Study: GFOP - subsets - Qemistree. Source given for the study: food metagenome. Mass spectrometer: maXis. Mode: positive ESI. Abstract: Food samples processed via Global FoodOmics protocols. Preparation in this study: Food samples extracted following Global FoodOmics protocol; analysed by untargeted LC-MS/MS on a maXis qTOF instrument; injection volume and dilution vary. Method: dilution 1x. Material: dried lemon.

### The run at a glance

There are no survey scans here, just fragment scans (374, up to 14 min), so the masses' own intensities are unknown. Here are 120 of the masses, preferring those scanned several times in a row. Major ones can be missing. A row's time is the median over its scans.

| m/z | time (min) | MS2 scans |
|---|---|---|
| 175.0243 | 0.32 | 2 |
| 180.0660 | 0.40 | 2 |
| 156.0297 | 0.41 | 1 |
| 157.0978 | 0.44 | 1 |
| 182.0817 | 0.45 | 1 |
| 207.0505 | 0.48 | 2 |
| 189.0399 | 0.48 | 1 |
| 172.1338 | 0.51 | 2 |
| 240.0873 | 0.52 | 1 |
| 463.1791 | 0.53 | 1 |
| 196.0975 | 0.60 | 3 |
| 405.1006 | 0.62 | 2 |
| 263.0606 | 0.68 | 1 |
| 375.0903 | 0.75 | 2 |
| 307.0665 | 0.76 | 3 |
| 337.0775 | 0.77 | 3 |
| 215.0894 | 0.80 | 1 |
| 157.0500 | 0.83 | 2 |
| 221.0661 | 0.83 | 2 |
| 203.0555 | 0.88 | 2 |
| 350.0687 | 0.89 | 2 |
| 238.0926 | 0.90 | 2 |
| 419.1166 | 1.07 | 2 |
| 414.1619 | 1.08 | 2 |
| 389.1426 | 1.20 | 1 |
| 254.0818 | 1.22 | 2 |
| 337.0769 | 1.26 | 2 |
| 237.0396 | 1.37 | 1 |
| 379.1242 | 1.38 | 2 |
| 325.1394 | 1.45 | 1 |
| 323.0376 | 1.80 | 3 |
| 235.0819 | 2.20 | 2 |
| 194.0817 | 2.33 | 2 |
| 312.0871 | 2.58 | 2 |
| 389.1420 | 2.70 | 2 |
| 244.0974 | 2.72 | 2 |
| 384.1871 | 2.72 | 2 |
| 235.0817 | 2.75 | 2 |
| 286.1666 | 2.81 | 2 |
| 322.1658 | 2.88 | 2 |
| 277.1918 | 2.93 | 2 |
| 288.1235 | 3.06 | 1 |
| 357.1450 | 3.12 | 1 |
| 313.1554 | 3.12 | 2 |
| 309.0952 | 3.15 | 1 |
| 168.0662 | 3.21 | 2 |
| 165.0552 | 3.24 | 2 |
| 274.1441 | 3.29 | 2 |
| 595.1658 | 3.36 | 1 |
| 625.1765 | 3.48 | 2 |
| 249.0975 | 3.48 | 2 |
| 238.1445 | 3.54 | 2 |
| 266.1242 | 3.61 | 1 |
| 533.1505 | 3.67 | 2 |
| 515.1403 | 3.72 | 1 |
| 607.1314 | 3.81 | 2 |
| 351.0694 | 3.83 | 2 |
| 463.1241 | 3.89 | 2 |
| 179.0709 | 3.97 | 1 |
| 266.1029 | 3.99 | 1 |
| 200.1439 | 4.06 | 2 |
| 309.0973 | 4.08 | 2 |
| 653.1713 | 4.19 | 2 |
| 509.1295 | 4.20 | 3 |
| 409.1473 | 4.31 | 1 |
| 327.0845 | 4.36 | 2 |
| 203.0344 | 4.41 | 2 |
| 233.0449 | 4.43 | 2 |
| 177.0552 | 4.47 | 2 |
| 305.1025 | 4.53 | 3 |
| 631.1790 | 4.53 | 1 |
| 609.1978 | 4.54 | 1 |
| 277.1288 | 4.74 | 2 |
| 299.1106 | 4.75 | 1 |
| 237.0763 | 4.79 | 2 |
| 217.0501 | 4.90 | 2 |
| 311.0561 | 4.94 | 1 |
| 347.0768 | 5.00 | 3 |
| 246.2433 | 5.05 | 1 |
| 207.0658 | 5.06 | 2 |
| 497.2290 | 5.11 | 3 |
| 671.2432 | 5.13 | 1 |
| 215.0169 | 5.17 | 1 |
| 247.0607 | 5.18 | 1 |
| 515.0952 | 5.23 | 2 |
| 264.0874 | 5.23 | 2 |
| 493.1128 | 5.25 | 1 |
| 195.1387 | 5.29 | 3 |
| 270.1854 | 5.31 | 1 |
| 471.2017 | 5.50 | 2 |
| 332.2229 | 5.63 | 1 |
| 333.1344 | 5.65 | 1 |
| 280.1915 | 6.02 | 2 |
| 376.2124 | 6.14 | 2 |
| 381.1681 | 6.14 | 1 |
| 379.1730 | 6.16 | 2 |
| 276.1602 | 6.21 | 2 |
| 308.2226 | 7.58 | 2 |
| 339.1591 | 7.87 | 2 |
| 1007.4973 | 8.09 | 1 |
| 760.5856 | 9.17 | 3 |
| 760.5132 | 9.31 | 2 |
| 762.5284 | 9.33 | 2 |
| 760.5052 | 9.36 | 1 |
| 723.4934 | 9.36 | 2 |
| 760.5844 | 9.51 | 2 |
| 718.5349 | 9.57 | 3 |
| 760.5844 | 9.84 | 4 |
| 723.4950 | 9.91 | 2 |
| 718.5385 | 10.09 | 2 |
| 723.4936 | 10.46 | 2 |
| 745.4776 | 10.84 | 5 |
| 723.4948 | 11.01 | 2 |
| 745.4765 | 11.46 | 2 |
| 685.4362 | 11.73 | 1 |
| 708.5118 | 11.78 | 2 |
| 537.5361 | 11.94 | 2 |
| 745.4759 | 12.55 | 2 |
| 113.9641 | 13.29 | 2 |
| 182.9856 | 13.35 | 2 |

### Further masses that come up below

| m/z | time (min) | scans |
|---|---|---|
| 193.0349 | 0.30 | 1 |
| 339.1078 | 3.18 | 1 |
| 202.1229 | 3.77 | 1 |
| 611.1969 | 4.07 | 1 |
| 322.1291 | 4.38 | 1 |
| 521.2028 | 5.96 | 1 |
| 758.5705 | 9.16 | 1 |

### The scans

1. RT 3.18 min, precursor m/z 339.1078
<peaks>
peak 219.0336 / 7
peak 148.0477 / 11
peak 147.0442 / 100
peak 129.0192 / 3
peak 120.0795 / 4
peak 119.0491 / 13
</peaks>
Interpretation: [M+H]+ of C16H18O8; a weak lead is 4-P-Coumaroylquinic acid, O=C(C=Cc1ccc(O)cc1)OC1C(O)CC(O)(C(=O)O)CC1O or something close to it.
Annotated peaks:
- m/z 147.0442 C9H7O2+
- m/z 119.0491 C8H7O+

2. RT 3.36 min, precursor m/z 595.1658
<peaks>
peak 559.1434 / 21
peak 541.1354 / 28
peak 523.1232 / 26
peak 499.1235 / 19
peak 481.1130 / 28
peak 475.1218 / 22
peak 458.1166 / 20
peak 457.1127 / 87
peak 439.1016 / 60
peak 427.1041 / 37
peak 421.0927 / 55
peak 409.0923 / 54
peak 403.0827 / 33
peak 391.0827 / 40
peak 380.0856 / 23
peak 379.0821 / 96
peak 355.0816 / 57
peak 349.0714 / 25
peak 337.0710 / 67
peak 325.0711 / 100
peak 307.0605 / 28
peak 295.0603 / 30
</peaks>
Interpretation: Neutral formula C27H30O15 ([M+H]+); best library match Vicenin 2, SMILES O=c1cc(-c2ccc(O)cc2)oc2c(C3OC(CO)C(O)C(O)C3O)c(O)c(C3OC(CO)C(O)C(O)C3O)c(O)c12. Could also be 5,7-dihydroxy-3-(4-hydroxyphenyl)-6,8-bis[3,4,5-trihydroxy-6-(hydroxymethyl)oxan-2-yl]chromen-4-one (O=c1c(-c2ccc(O)cc2)coc2c(C3OC(CO)C(O)C(O)C3O)c(O)c(C3OC(CO)C(O)C(O)C3O)c(O)c12).
Annotated peaks:
- m/z 559.1434 C27H27O13+ loss of 2 H2O
- m/z 541.1354 C27H25O12+ loss of 3 H2O
- m/z 523.1232 C27H23O11+
- m/z 499.1235 C25H23O11+
- m/z 481.1130 C25H21O10+
- m/z 457.1127 C23H21O10+
- m/z 427.1041 C22H19O9+
- m/z 355.0816 C19H15O7+
- m/z 337.0710 C19H13O6+
- m/z 325.0711 C18H13O6+
- m/z 307.0605 C18H11O5+
- m/z 295.0603 C17H11O5+

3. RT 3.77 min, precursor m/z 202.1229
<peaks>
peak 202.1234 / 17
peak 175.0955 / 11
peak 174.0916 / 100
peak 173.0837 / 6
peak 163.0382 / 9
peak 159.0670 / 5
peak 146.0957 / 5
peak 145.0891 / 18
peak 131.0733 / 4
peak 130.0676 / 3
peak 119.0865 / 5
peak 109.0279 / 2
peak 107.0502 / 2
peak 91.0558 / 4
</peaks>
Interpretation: Tentatively 6-ethoxy-2,4-dimethylquinoline, CCOc1ccc2nc(C)cc(C)c2c1 (C13H15NO, [M+H]+).
Candidates for C13H15NO [M+H]+, with the chance of each:
- 6-ethoxy-2,4-dimethylquinoline, CCOc1ccc2nc(C)cc(C)c2c1, p=0.67
- other, p=0.33
Annotated peaks:
- m/z 202.1234 C13H16NO+ (precursor)
- m/z 174.0916 C11H12NO+ loss of C2H4
- m/z 145.0891 C10H11N+•
- m/z 119.0865 C9H11+ loss of C4H5NO

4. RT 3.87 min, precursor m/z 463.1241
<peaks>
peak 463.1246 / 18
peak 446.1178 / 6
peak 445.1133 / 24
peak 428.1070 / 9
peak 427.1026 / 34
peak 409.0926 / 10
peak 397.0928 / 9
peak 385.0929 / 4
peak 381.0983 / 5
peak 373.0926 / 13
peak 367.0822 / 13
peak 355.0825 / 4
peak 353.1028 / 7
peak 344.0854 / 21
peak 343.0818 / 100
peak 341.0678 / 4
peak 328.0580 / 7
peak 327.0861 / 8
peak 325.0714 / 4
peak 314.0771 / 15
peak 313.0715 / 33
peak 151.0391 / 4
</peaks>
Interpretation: Tentative: Scoparin (C22H22O11, [M+H]+), COc1cc(-c2cc(=O)c3c(O)cc(O)c(C4OC(CO)C(O)C(O)C4O)c3o2)ccc1O, or a close isomer. The spectrum does not separate it from Isoscoparin (COc1cc(-c2cc(=O)c3c(O)c(C4OC(CO)C(O)C(O)C4O)c(O)cc3o2)ccc1O).
Annotated peaks:
- m/z 463.1246 C22H23O11+ (precursor)
- m/z 445.1133 C22H21O10+ loss of H2O
- m/z 427.1026 C22H19O9+ loss of 2 H2O
- m/z 409.0926 C22H17O8+ loss of 3 H2O
- m/z 397.0928 C21H17O8+
- m/z 385.0929 C20H17O8+ loss of C2H6O3
- m/z 381.0983 C21H17O7+
- m/z 373.0926 C19H17O8+ loss of C3H6O3
- m/z 367.0822 C20H15O7+
- m/z 355.0825 C19H15O7+
- m/z 353.1028 C20H17O6+
- m/z 343.0818 C18H15O7+
- m/z 325.0714 C18H13O6+
- m/z 313.0715 C17H13O6+

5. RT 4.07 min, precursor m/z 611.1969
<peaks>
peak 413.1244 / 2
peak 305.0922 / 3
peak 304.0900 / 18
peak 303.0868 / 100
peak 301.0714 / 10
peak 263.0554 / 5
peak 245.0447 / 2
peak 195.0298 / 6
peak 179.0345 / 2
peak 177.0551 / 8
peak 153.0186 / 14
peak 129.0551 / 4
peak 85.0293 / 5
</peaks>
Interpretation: [M+H]+ of C28H34O15; a weak lead is Hesperidin, COc1ccc(C2CC(=O)c3c(O)cc(OC4OC(COC5OC(C)C(O)C(O)C5O)C(O)C(O)C4O)cc3O2)cc1O or something close to it.
Annotated peaks:
- m/z 303.0868 C16H15O6+
- m/z 301.0714 C16H13O6+
- m/z 263.0554 C13H11O6+
- m/z 195.0298 C9H7O5+
- m/z 177.0551 C10H9O3+
- m/z 153.0186 C7H5O4+
- m/z 85.0293 C4H5O2+

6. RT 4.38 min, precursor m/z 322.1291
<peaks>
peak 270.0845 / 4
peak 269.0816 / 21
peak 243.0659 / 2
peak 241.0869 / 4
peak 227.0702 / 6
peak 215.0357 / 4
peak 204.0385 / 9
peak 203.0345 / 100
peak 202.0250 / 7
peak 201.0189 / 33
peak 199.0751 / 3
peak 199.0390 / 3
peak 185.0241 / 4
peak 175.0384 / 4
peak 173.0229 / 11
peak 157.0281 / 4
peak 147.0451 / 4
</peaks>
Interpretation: [M+NH4]+ of Heraclenol (C16H16O6); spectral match. CC(C)(O)C(O)COc1c2occc2cc2ccc(=O)oc12.
Annotated peaks:
- m/z 269.0816 C16H13O4+ loss of 2 H2O + NH3
- m/z 243.0659 C14H11O4+
- m/z 241.0869 C15H13O3+
- m/z 227.0702 C14H11O3+
- m/z 203.0345 C11H7O4+ from *Oc1c2occc2cc2ccc(=O)oc12
- m/z 199.0751 C13H11O2+
- m/z 147.0451 C9H7O2+

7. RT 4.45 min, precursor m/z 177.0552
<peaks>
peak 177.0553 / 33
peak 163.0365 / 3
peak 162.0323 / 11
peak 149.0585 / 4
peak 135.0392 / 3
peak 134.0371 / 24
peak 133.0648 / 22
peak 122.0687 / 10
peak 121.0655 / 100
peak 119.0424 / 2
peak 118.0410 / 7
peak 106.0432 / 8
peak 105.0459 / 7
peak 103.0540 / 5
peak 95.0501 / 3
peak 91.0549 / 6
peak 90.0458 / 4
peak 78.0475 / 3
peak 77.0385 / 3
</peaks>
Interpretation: [M+H]+ of herniarin (C10H8O3); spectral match. c1(OC)ccc2ccc(=O)oc2c1.
Annotated peaks:
- m/z 177.0553 C10H9O3+ (precursor)
- m/z 162.0323 C9H6O3+•
- m/z 134.0371 C8H6O2+•
- m/z 133.0648 C9H9O+ loss of CO2
- m/z 121.0655 C8H9O+ loss of C2O2
- m/z 95.0501 C6H7O+ loss of C4H2O2
- m/z 91.0549 C7H7+ loss of C3H2O3
- m/z 77.0385 C6H5+ phenyl

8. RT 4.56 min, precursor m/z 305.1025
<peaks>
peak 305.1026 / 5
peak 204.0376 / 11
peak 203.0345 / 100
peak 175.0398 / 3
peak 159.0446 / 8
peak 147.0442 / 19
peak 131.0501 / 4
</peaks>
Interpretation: Oxypeucedanin, C16H16O6, [M+H]+, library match (level 2). SMILES C(C)(C)(O)C(O)COc1c2ccoc2cc2oc(=O)ccc12.
Annotated peaks:
- m/z 305.1026 C16H17O6+ (precursor)
- m/z 203.0345 C11H7O4+ from *Oc1c2ccoc2cc2oc(=O)ccc12
- m/z 175.0398 C10H7O3+
- m/z 159.0446 C10H7O2+
- m/z 147.0442 C9H7O2+
- m/z 131.0501 C9H7O+

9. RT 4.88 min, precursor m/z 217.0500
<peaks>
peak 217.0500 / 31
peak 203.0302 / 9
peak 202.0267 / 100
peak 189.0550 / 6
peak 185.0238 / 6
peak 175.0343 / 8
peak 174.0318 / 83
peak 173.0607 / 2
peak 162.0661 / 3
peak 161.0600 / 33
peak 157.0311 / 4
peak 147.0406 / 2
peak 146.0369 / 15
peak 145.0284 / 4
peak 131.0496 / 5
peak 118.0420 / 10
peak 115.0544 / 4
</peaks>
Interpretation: [M+H]+ of C12H8O4; probably Bergapten, COc1c2ccoc2cc2oc(=O)ccc12 or a near isomer.
Candidates for C12H8O4 [M+H]+, with the chance of each:
- Bergapten, COc1c2ccoc2cc2oc(=O)ccc12, p=0.45
- methoxsalen, COc1c2occc2cc2ccc(=O)oc12, p=0.06
- 4-methoxyfuro[2,3-f]chromen-7-one, COc1cc2oc(=O)ccc2c2occc12, p=0.06
- other, p=0.43
Annotated peaks:
- m/z 217.0500 C12H9O4+ (precursor)
- m/z 202.0267 C11H6O4+•
- m/z 189.0550 C11H9O3+ loss of CO
- m/z 174.0318 C10H6O3+•
- m/z 161.0600 C10H9O2+ loss of C2O2
- m/z 146.0369 C9H6O2+•
- m/z 131.0496 C9H7O+ loss of C3H2O3
- m/z 118.0420 C8H6O+•
- m/z 115.0544 C9H7+

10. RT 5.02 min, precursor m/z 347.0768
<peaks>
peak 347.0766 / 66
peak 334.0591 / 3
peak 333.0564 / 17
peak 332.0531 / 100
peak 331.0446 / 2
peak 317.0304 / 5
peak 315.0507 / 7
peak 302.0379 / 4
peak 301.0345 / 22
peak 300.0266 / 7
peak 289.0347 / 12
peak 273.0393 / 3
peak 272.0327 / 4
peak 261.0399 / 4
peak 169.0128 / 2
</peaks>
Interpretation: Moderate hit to Limocitrin, COc1cc(-c2oc3c(OC)c(O)cc(O)c3c(=O)c2O)ccc1O; C17H14O8 as [M+H]+. The formula is firmer than the structure.
Annotated peaks:
- m/z 347.0766 C17H15O8+ (precursor)
- m/z 332.0531 C16H12O8+•
- m/z 317.0304 C15H9O8+ loss of C2H6
- m/z 315.0507 C16H11O7+ loss of CH4O
- m/z 301.0345 C15H9O7+ loss of C2H6O
- m/z 289.0347 C14H9O7+ loss of C3H6O

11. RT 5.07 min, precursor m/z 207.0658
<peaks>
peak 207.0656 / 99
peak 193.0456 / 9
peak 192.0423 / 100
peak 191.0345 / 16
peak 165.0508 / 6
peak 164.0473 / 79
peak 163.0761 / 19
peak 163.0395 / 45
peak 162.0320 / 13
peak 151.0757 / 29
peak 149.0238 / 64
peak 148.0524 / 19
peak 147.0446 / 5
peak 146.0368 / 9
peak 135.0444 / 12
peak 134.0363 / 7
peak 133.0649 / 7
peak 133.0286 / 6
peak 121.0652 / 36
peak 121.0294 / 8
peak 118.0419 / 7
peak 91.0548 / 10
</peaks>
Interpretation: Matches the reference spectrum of Citropten. Formula C11H10O4, ion [M+H]+, structure COc1cc(OC)c2ccc(=O)oc2c1.
Annotated peaks:
- m/z 207.0656 C11H11O4+ (precursor)
- m/z 192.0423 C10H8O4+•
- m/z 191.0345 C10H7O4+ loss of CH4
- m/z 164.0473 C9H8O3+•
- m/z 163.0761 C10H11O2+ loss of CO2
- m/z 163.0395 C9H7O3+ loss of C2H4O
- m/z 162.0320 C9H6O3+•
- m/z 151.0757 C9H11O2+ loss of C2O2
- m/z 149.0238 C8H5O3+ loss of C3H6O
- m/z 148.0524 C9H8O2+•
- m/z 147.0446 C9H7O2+ loss of C2H4O2
- m/z 135.0444 C8H7O2+ loss of C3H4O2
- m/z 133.0649 C9H9O+ loss of C2H2O3
- m/z 133.0286 C8H5O2+ loss of C3H6O2
- m/z 121.0652 C8H9O+ loss of C3H2O3
- m/z 121.0294 C7H5O2+ loss of C4H6O2

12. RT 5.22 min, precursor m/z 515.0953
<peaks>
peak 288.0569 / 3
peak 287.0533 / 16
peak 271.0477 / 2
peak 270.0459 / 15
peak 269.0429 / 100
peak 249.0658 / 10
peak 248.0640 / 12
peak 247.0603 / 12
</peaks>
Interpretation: Tentatively Isopimpinellin, COc1c2ccoc2c(OC)c2oc(=O)ccc12 (C13H10O5, [2M+Na]+). Likely class: Coumarins and derivatives. Another ion of the same compound would help confirm this.
Annotated peaks:
- m/z 287.0533 C13H12NaO6+
- m/z 269.0429 C13H10NaO5+
- m/z 247.0603 C13H11O5+

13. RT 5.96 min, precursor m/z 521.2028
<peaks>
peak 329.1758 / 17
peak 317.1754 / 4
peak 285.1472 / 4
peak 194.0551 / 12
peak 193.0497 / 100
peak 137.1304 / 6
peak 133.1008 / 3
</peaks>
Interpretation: [M+H]+ of C26H32O11; a weak lead is cypellocarpin C, Cc1cc(=O)c2c(O)cc(OC3OC(COC(=O)C4=CCC(C(C)(C)O)CC4)C(O)C(O)C3O)cc2o1 or something close to it.
Candidates for C26H32O11 [M+H]+, with the chance of each:
- cypellocarpin C, Cc1cc(=O)c2c(O)cc(OC3OC(COC(=O)C4=CCC(C(C)(C)O)CC4)C(O)C(O)C3O)cc2o1, p=0.32
- Eucamalduside A, C=CC(C)(O)CCC=C(C)C(=O)OCC1OC(Oc2cc(O)c3c(=O)cc(C)oc3c2)C(O)C(O)C1O, p=0.07
- Cc1coc2cc(OC3OC(COC(=O)C4=CCC(C(C)(C)O)CC4)C(O)C(O)C3O)cc(O)c2c1=O, p=0.05
- other, p=0.56
Annotated peaks:
- m/z 329.1758 C20H25O4+
- m/z 193.0497 C10H9O4+

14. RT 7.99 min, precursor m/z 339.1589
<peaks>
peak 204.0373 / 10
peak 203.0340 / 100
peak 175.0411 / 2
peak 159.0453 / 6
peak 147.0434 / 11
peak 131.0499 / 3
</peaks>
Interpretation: Likely Bergamottin, CC(C)=CCCC(C)=CCOc1c2ccoc2cc2oc(=O)ccc12 (C21H22O4, [M+H]+).
Candidates for C21H22O4 [M+H]+, with the chance of each:
- Bergamottin, CC(C)=CCCC(C)=CCOc1c2ccoc2cc2oc(=O)ccc12, p=0.72
- other, p=0.28
Annotated peaks:
- m/z 203.0340 C11H7O4+ from *Oc1c2ccoc2cc2oc(=O)ccc12
- m/z 159.0453 C10H7O2+

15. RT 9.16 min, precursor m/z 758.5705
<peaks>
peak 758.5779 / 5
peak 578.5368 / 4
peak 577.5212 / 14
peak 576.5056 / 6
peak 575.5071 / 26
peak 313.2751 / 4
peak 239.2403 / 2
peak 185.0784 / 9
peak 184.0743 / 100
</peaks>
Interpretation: Fragments are those of a phosphatidylcholine. Mass fits PC 34:2, C42H80NO8P, as [M+H]+.
Annotated peaks:
- m/z 758.5779 C42H81NO8P+ (precursor)
- m/z 577.5212 C37H69O4+
- m/z 184.0743 C5H15NO4P+

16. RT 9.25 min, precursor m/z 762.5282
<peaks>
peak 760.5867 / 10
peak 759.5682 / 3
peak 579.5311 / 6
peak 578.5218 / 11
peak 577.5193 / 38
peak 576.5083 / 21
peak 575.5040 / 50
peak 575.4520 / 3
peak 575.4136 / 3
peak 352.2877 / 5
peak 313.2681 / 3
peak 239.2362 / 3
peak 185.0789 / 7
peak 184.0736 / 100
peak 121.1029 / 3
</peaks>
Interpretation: Lipid: PS 34:1 (C40H76NO10P, [M+H]+).
Annotated peaks:
- m/z 577.5193 C37H69O4+
- m/z 575.5040 C37H67O4+

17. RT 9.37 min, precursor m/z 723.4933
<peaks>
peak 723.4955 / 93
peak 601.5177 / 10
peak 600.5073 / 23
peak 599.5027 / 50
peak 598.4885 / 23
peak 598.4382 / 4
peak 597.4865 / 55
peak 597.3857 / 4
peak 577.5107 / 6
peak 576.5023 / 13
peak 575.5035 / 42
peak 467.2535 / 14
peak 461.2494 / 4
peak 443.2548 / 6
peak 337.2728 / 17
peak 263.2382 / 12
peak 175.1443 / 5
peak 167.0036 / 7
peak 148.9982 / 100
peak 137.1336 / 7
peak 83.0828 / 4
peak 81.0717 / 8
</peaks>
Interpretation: [M+Na]+ of C39H73O8P; a weak lead is CCCCCC=CCC=CCCCCCCCC(=O)OCC(COP(=O)(O)OCC)OC(=O)CCCCCCCCCCCCCCC or something close to it. Likely class: Glycerophospholipids.
Annotated peaks:
- m/z 723.4955 C39H73NaO8P+ (precursor)
- m/z 601.5177 C37H70NaO4+
- m/z 599.5027 C37H68NaO4+
- m/z 467.2535 C23H41NaO6P+
- m/z 337.2728 C19H38NaO3+
- m/z 263.2382 C18H31O+
- m/z 148.9982 C2H7NaO4P+
- m/z 137.1336 C10H17+

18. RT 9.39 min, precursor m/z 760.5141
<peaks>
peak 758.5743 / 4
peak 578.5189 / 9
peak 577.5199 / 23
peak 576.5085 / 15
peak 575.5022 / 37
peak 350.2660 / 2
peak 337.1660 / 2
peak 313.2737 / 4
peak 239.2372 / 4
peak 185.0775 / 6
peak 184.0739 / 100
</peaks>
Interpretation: Level 3: PS 34:2 | C40H74NO10P | [M+H]+.
Annotated peaks:
- m/z 578.5189 C36H68NO4+
- m/z 577.5199 C37H69O4+
- m/z 575.5022 C37H67O4+

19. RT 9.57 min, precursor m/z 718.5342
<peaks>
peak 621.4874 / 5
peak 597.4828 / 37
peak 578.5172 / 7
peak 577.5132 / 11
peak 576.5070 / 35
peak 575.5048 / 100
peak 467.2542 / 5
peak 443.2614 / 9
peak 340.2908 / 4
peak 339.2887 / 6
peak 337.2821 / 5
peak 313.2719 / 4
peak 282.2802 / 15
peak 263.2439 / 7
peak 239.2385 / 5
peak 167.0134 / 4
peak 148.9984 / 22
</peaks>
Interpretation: [M+NH4]+ of C39H73O8P; a weak lead is 1-palmitoyl-2-linoleoyl-glycero-3-phosphoethanol, CCCCCC=CCC=CCCCCCCCC(=O)OC(COC(=O)CCCCCCCCCCCCCCC)COP(=O)(O)OCC or something close to it.
Annotated peaks:
- m/z 621.4874 C34H70O7P+ loss of C5H7NO
- m/z 578.5172 C36H68NO4+
- m/z 575.5048 C37H67O4+
- m/z 339.2887 C21H39O3+
- m/z 282.2802 C18H36NO+
- m/z 239.2385 C16H31O+

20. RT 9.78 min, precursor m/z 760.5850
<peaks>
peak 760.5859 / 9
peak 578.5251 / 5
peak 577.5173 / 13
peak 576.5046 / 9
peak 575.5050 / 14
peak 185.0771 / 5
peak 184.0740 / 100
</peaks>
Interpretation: phosphatidylcholine; PC 34:1; C42H82NO8P; [M+H]+. Sum composition; the individual chains are not resolved.
Annotated peaks:
- m/z 760.5859 C42H83NO8P+ (precursor)
- m/z 575.5050 C37H67O4+
- m/z 184.0740 C5H15NO4P+

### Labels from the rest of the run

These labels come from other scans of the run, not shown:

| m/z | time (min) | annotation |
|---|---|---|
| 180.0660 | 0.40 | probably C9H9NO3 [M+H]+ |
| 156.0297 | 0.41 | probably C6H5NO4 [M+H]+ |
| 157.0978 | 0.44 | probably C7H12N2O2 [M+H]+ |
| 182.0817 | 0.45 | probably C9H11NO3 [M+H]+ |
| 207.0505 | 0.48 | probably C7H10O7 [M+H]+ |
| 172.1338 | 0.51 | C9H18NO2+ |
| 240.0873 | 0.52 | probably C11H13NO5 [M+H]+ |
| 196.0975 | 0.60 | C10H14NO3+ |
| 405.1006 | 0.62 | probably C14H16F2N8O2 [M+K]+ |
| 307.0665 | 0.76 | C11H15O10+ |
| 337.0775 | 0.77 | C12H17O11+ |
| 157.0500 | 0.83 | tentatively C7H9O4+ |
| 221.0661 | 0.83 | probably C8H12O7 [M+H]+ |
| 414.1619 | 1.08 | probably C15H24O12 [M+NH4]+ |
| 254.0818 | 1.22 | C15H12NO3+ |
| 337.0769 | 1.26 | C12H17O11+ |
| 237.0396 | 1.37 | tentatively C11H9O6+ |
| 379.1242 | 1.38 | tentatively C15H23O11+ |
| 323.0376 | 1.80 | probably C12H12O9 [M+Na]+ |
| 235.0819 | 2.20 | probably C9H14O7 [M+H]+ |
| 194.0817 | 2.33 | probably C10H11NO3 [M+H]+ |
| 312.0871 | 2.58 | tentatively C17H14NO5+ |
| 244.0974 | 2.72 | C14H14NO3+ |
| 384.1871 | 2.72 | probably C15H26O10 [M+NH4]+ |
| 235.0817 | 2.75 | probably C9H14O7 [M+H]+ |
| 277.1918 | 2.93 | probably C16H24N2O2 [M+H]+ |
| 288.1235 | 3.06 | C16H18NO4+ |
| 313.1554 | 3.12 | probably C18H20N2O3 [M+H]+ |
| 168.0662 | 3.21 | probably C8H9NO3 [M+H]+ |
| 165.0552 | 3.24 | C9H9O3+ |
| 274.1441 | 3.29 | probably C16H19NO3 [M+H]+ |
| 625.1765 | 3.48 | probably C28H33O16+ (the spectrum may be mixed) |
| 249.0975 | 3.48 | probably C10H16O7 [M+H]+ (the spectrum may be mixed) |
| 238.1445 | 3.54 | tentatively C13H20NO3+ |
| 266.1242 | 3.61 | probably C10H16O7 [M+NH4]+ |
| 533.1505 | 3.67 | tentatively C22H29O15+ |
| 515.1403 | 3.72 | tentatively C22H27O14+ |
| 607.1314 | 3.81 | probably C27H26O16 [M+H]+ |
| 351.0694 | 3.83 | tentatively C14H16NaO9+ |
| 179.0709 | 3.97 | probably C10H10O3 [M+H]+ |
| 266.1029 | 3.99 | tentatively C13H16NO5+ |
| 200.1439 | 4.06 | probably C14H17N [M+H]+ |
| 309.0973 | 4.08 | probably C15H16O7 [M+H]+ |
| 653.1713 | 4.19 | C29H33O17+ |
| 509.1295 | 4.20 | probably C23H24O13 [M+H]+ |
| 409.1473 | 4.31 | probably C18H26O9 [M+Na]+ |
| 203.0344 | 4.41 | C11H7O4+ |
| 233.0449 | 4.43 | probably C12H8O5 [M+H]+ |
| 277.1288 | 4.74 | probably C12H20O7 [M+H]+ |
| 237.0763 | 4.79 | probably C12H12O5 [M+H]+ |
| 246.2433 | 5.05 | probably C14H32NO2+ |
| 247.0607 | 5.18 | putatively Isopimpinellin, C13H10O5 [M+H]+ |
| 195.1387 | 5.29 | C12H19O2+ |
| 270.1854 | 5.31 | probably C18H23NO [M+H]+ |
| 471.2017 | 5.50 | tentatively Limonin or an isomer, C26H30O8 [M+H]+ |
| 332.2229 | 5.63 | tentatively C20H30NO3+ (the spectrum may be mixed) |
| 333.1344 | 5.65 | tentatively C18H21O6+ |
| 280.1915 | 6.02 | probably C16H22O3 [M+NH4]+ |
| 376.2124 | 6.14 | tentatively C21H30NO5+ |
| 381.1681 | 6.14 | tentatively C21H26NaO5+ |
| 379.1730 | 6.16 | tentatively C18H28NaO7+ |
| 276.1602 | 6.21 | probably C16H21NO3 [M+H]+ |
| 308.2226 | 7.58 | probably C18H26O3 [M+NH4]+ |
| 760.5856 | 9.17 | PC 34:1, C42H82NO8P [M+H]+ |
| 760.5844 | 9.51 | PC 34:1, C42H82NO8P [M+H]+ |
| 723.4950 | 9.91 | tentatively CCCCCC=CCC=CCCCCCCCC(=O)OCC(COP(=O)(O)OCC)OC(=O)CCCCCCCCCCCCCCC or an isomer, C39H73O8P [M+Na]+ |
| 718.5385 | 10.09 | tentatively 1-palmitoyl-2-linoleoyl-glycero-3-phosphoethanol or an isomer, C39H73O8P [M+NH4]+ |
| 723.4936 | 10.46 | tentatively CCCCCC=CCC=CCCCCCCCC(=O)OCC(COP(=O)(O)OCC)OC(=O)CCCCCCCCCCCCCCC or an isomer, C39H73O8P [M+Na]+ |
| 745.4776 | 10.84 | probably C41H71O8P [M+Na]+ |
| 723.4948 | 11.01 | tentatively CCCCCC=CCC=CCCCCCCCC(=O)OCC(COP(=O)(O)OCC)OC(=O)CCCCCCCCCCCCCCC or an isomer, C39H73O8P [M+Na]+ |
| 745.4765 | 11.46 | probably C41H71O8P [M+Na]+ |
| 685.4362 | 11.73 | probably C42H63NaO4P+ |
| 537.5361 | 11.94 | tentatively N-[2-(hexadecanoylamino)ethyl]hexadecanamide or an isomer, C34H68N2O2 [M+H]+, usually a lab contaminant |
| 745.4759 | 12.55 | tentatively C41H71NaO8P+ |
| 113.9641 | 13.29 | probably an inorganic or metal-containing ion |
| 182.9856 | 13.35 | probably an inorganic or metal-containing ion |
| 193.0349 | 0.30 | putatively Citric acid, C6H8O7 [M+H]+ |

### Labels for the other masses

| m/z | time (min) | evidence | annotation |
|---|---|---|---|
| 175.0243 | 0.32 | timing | probably [M+H-H2O]+ of the molecule that gives 193.0349 (putatively Citric acid) |
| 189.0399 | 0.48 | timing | probably [M+H-H2O]+ of the molecule that gives 207.0505 (C7H10O7) |
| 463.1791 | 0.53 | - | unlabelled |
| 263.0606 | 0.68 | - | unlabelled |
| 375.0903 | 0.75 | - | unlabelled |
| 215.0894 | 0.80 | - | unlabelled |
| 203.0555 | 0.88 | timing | probably [M+H-H2O]+ of the molecule that gives 221.0661 (C8H12O7) |
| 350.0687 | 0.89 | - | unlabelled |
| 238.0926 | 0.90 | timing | probably [M+NH4]+ of the molecule that gives 221.0661 (C8H12O7) |
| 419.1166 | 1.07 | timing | probably [M+Na]+ of the molecule that gives 414.1619 (C15H24O12) |
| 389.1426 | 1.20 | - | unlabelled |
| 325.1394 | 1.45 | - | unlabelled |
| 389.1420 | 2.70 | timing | probably [M+Na]+ of the molecule that gives 384.1871 (C15H26O10) |
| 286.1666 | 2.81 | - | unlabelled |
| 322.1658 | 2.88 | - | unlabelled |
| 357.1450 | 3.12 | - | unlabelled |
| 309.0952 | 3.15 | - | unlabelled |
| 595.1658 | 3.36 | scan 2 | putatively Vicenin 2 or an isomer, C27H30O15 [M+H]+ |
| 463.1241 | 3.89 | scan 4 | tentatively Scoparin or an isomer, C22H22O11 [M+H]+ |
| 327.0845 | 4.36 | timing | probably [M+Na]+ of the molecule that gives 322.1291 (putatively Heraclenol) |
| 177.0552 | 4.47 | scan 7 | putatively herniarin, C10H8O3 [M+H]+ |
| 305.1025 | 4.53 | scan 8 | putatively Oxypeucedanin, C16H16O6 [M+H]+ |
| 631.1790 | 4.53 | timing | probably [2M+Na]+ of the molecule that gives 305.1025 (putatively Oxypeucedanin) |
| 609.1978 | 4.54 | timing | probably [2M+H]+ of the molecule that gives 305.1025 (putatively Oxypeucedanin) |
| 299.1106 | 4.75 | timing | probably [M+Na]+ of the molecule that gives 277.1288 (C12H20O7) |
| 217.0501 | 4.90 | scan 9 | likely Bergapten or an isomer, C12H8O4 [M+H]+ |
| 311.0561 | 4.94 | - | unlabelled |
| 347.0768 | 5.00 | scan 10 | tentatively Limocitrin or an isomer, C17H14O8 [M+H]+ |
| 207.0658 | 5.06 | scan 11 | putatively Citropten, C11H10O4 [M+H]+ |
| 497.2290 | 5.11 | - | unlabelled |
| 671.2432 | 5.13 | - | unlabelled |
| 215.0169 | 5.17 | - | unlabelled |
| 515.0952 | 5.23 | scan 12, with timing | probably [2M+Na]+ of the molecule that gives 247.0607 (putatively Isopimpinellin) |
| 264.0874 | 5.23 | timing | probably [M+NH4]+ of the molecule that gives 247.0607 (putatively Isopimpinellin) |
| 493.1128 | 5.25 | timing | probably [2M+H]+ of the molecule that gives 247.0607 (putatively Isopimpinellin) |
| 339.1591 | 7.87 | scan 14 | likely Bergamottin, C21H22O4 [M+H]+ |
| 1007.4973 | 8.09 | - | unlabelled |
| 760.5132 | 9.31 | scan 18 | PS 34:2, C40H74NO10P [M+H]+ |
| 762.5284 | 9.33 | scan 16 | PS 34:1, C40H76NO10P [M+H]+ |
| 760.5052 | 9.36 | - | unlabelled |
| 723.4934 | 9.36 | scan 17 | tentatively CCCCCC=CCC=CCCCCCCCC(=O)OCC(COP(=O)(O)OCC)OC(=O)CCCCCCCCCCCCCCC or an isomer, C39H73O8P [M+Na]+ |
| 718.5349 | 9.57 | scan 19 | tentatively 1-palmitoyl-2-linoleoyl-glycero-3-phosphoethanol or an isomer, C39H73O8P [M+NH4]+ |
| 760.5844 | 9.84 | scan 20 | PC 34:1, C42H82NO8P [M+H]+ |
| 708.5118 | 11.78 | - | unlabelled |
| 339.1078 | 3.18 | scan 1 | tentatively 4-P-Coumaroylquinic acid or an isomer, C16H18O8 [M+H]+ |
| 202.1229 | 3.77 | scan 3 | tentatively 6-ethoxy-2,4-dimethylquinoline, C13H15NO [M+H]+ |
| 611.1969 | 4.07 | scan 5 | tentatively Hesperidin or an isomer, C28H34O15 [M+H]+ |
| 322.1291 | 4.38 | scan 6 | putatively Heraclenol, C16H16O6 [M+NH4]+ |
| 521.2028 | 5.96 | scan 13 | tentatively cypellocarpin C or an isomer, C26H32O11 [M+H]+ |
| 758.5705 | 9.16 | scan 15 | PC 34:2, C42H80NO8P [M+H]+ |

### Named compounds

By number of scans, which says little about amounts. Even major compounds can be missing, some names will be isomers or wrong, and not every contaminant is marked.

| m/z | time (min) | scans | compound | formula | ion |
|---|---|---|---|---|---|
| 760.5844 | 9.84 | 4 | PC 34:1 | C42H82NO8P | [M+H]+ |
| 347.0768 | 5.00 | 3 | tentatively Limocitrin or an isomer | C17H14O8 | [M+H]+ |
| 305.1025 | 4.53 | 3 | putatively Oxypeucedanin | C16H16O6 | [M+H]+ |
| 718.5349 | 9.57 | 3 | tentatively 1-palmitoyl-2-linoleoyl-glycero-3-phosphoethanol or an isomer | C39H73O8P | [M+NH4]+ |
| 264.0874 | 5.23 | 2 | putatively Isopimpinellin | C13H10O5 | probably [M+NH4]+ |
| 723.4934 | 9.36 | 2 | tentatively CCCCCC=CCC=CCCCCCCCC(=O)OCC(COP(=O)(O)OCC)OC(=O)CCCCCCCCCCCCCCC or an isomer | C39H73O8P | [M+Na]+ |
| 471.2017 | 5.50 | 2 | tentatively Limonin or an isomer | C26H30O8 | [M+H]+ |
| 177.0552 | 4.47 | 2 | putatively herniarin | C10H8O3 | [M+H]+ |
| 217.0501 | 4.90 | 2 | likely Bergapten or an isomer | C12H8O4 | [M+H]+ |
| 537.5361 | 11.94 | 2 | tentatively N-[2-(hexadecanoylamino)ethyl]hexadecanamide or an isomer, usually a lab contaminant | C34H68N2O2 | [M+H]+ |
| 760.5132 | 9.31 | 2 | PS 34:2 | C40H74NO10P | [M+H]+ |
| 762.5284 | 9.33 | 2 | PS 34:1 | C40H76NO10P | [M+H]+ |
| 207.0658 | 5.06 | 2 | putatively Citropten | C11H10O4 | [M+H]+ |
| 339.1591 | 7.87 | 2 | likely Bergamottin | C21H22O4 | [M+H]+ |
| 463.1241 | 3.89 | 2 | tentatively Scoparin or an isomer | C22H22O11 | [M+H]+ |
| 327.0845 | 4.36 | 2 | putatively Heraclenol | C16H16O6 | probably [M+Na]+ |
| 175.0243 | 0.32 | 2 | putatively Citric acid | C6H8O7 | probably [M+H-H2O]+ |
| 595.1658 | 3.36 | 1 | putatively Vicenin 2 or an isomer | C27H30O15 | [M+H]+ |
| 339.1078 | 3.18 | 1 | tentatively 4-P-Coumaroylquinic acid or an isomer | C16H18O8 | [M+H]+ |
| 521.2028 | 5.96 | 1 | tentatively cypellocarpin C or an isomer | C26H32O11 | [M+H]+ |
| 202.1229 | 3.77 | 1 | tentatively 6-ethoxy-2,4-dimethylquinoline | C13H15NO | [M+H]+ |
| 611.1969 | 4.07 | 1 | tentatively Hesperidin or an isomer | C28H34O15 | [M+H]+ |
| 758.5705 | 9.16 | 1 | PC 34:2 | C42H80NO8P | [M+H]+ |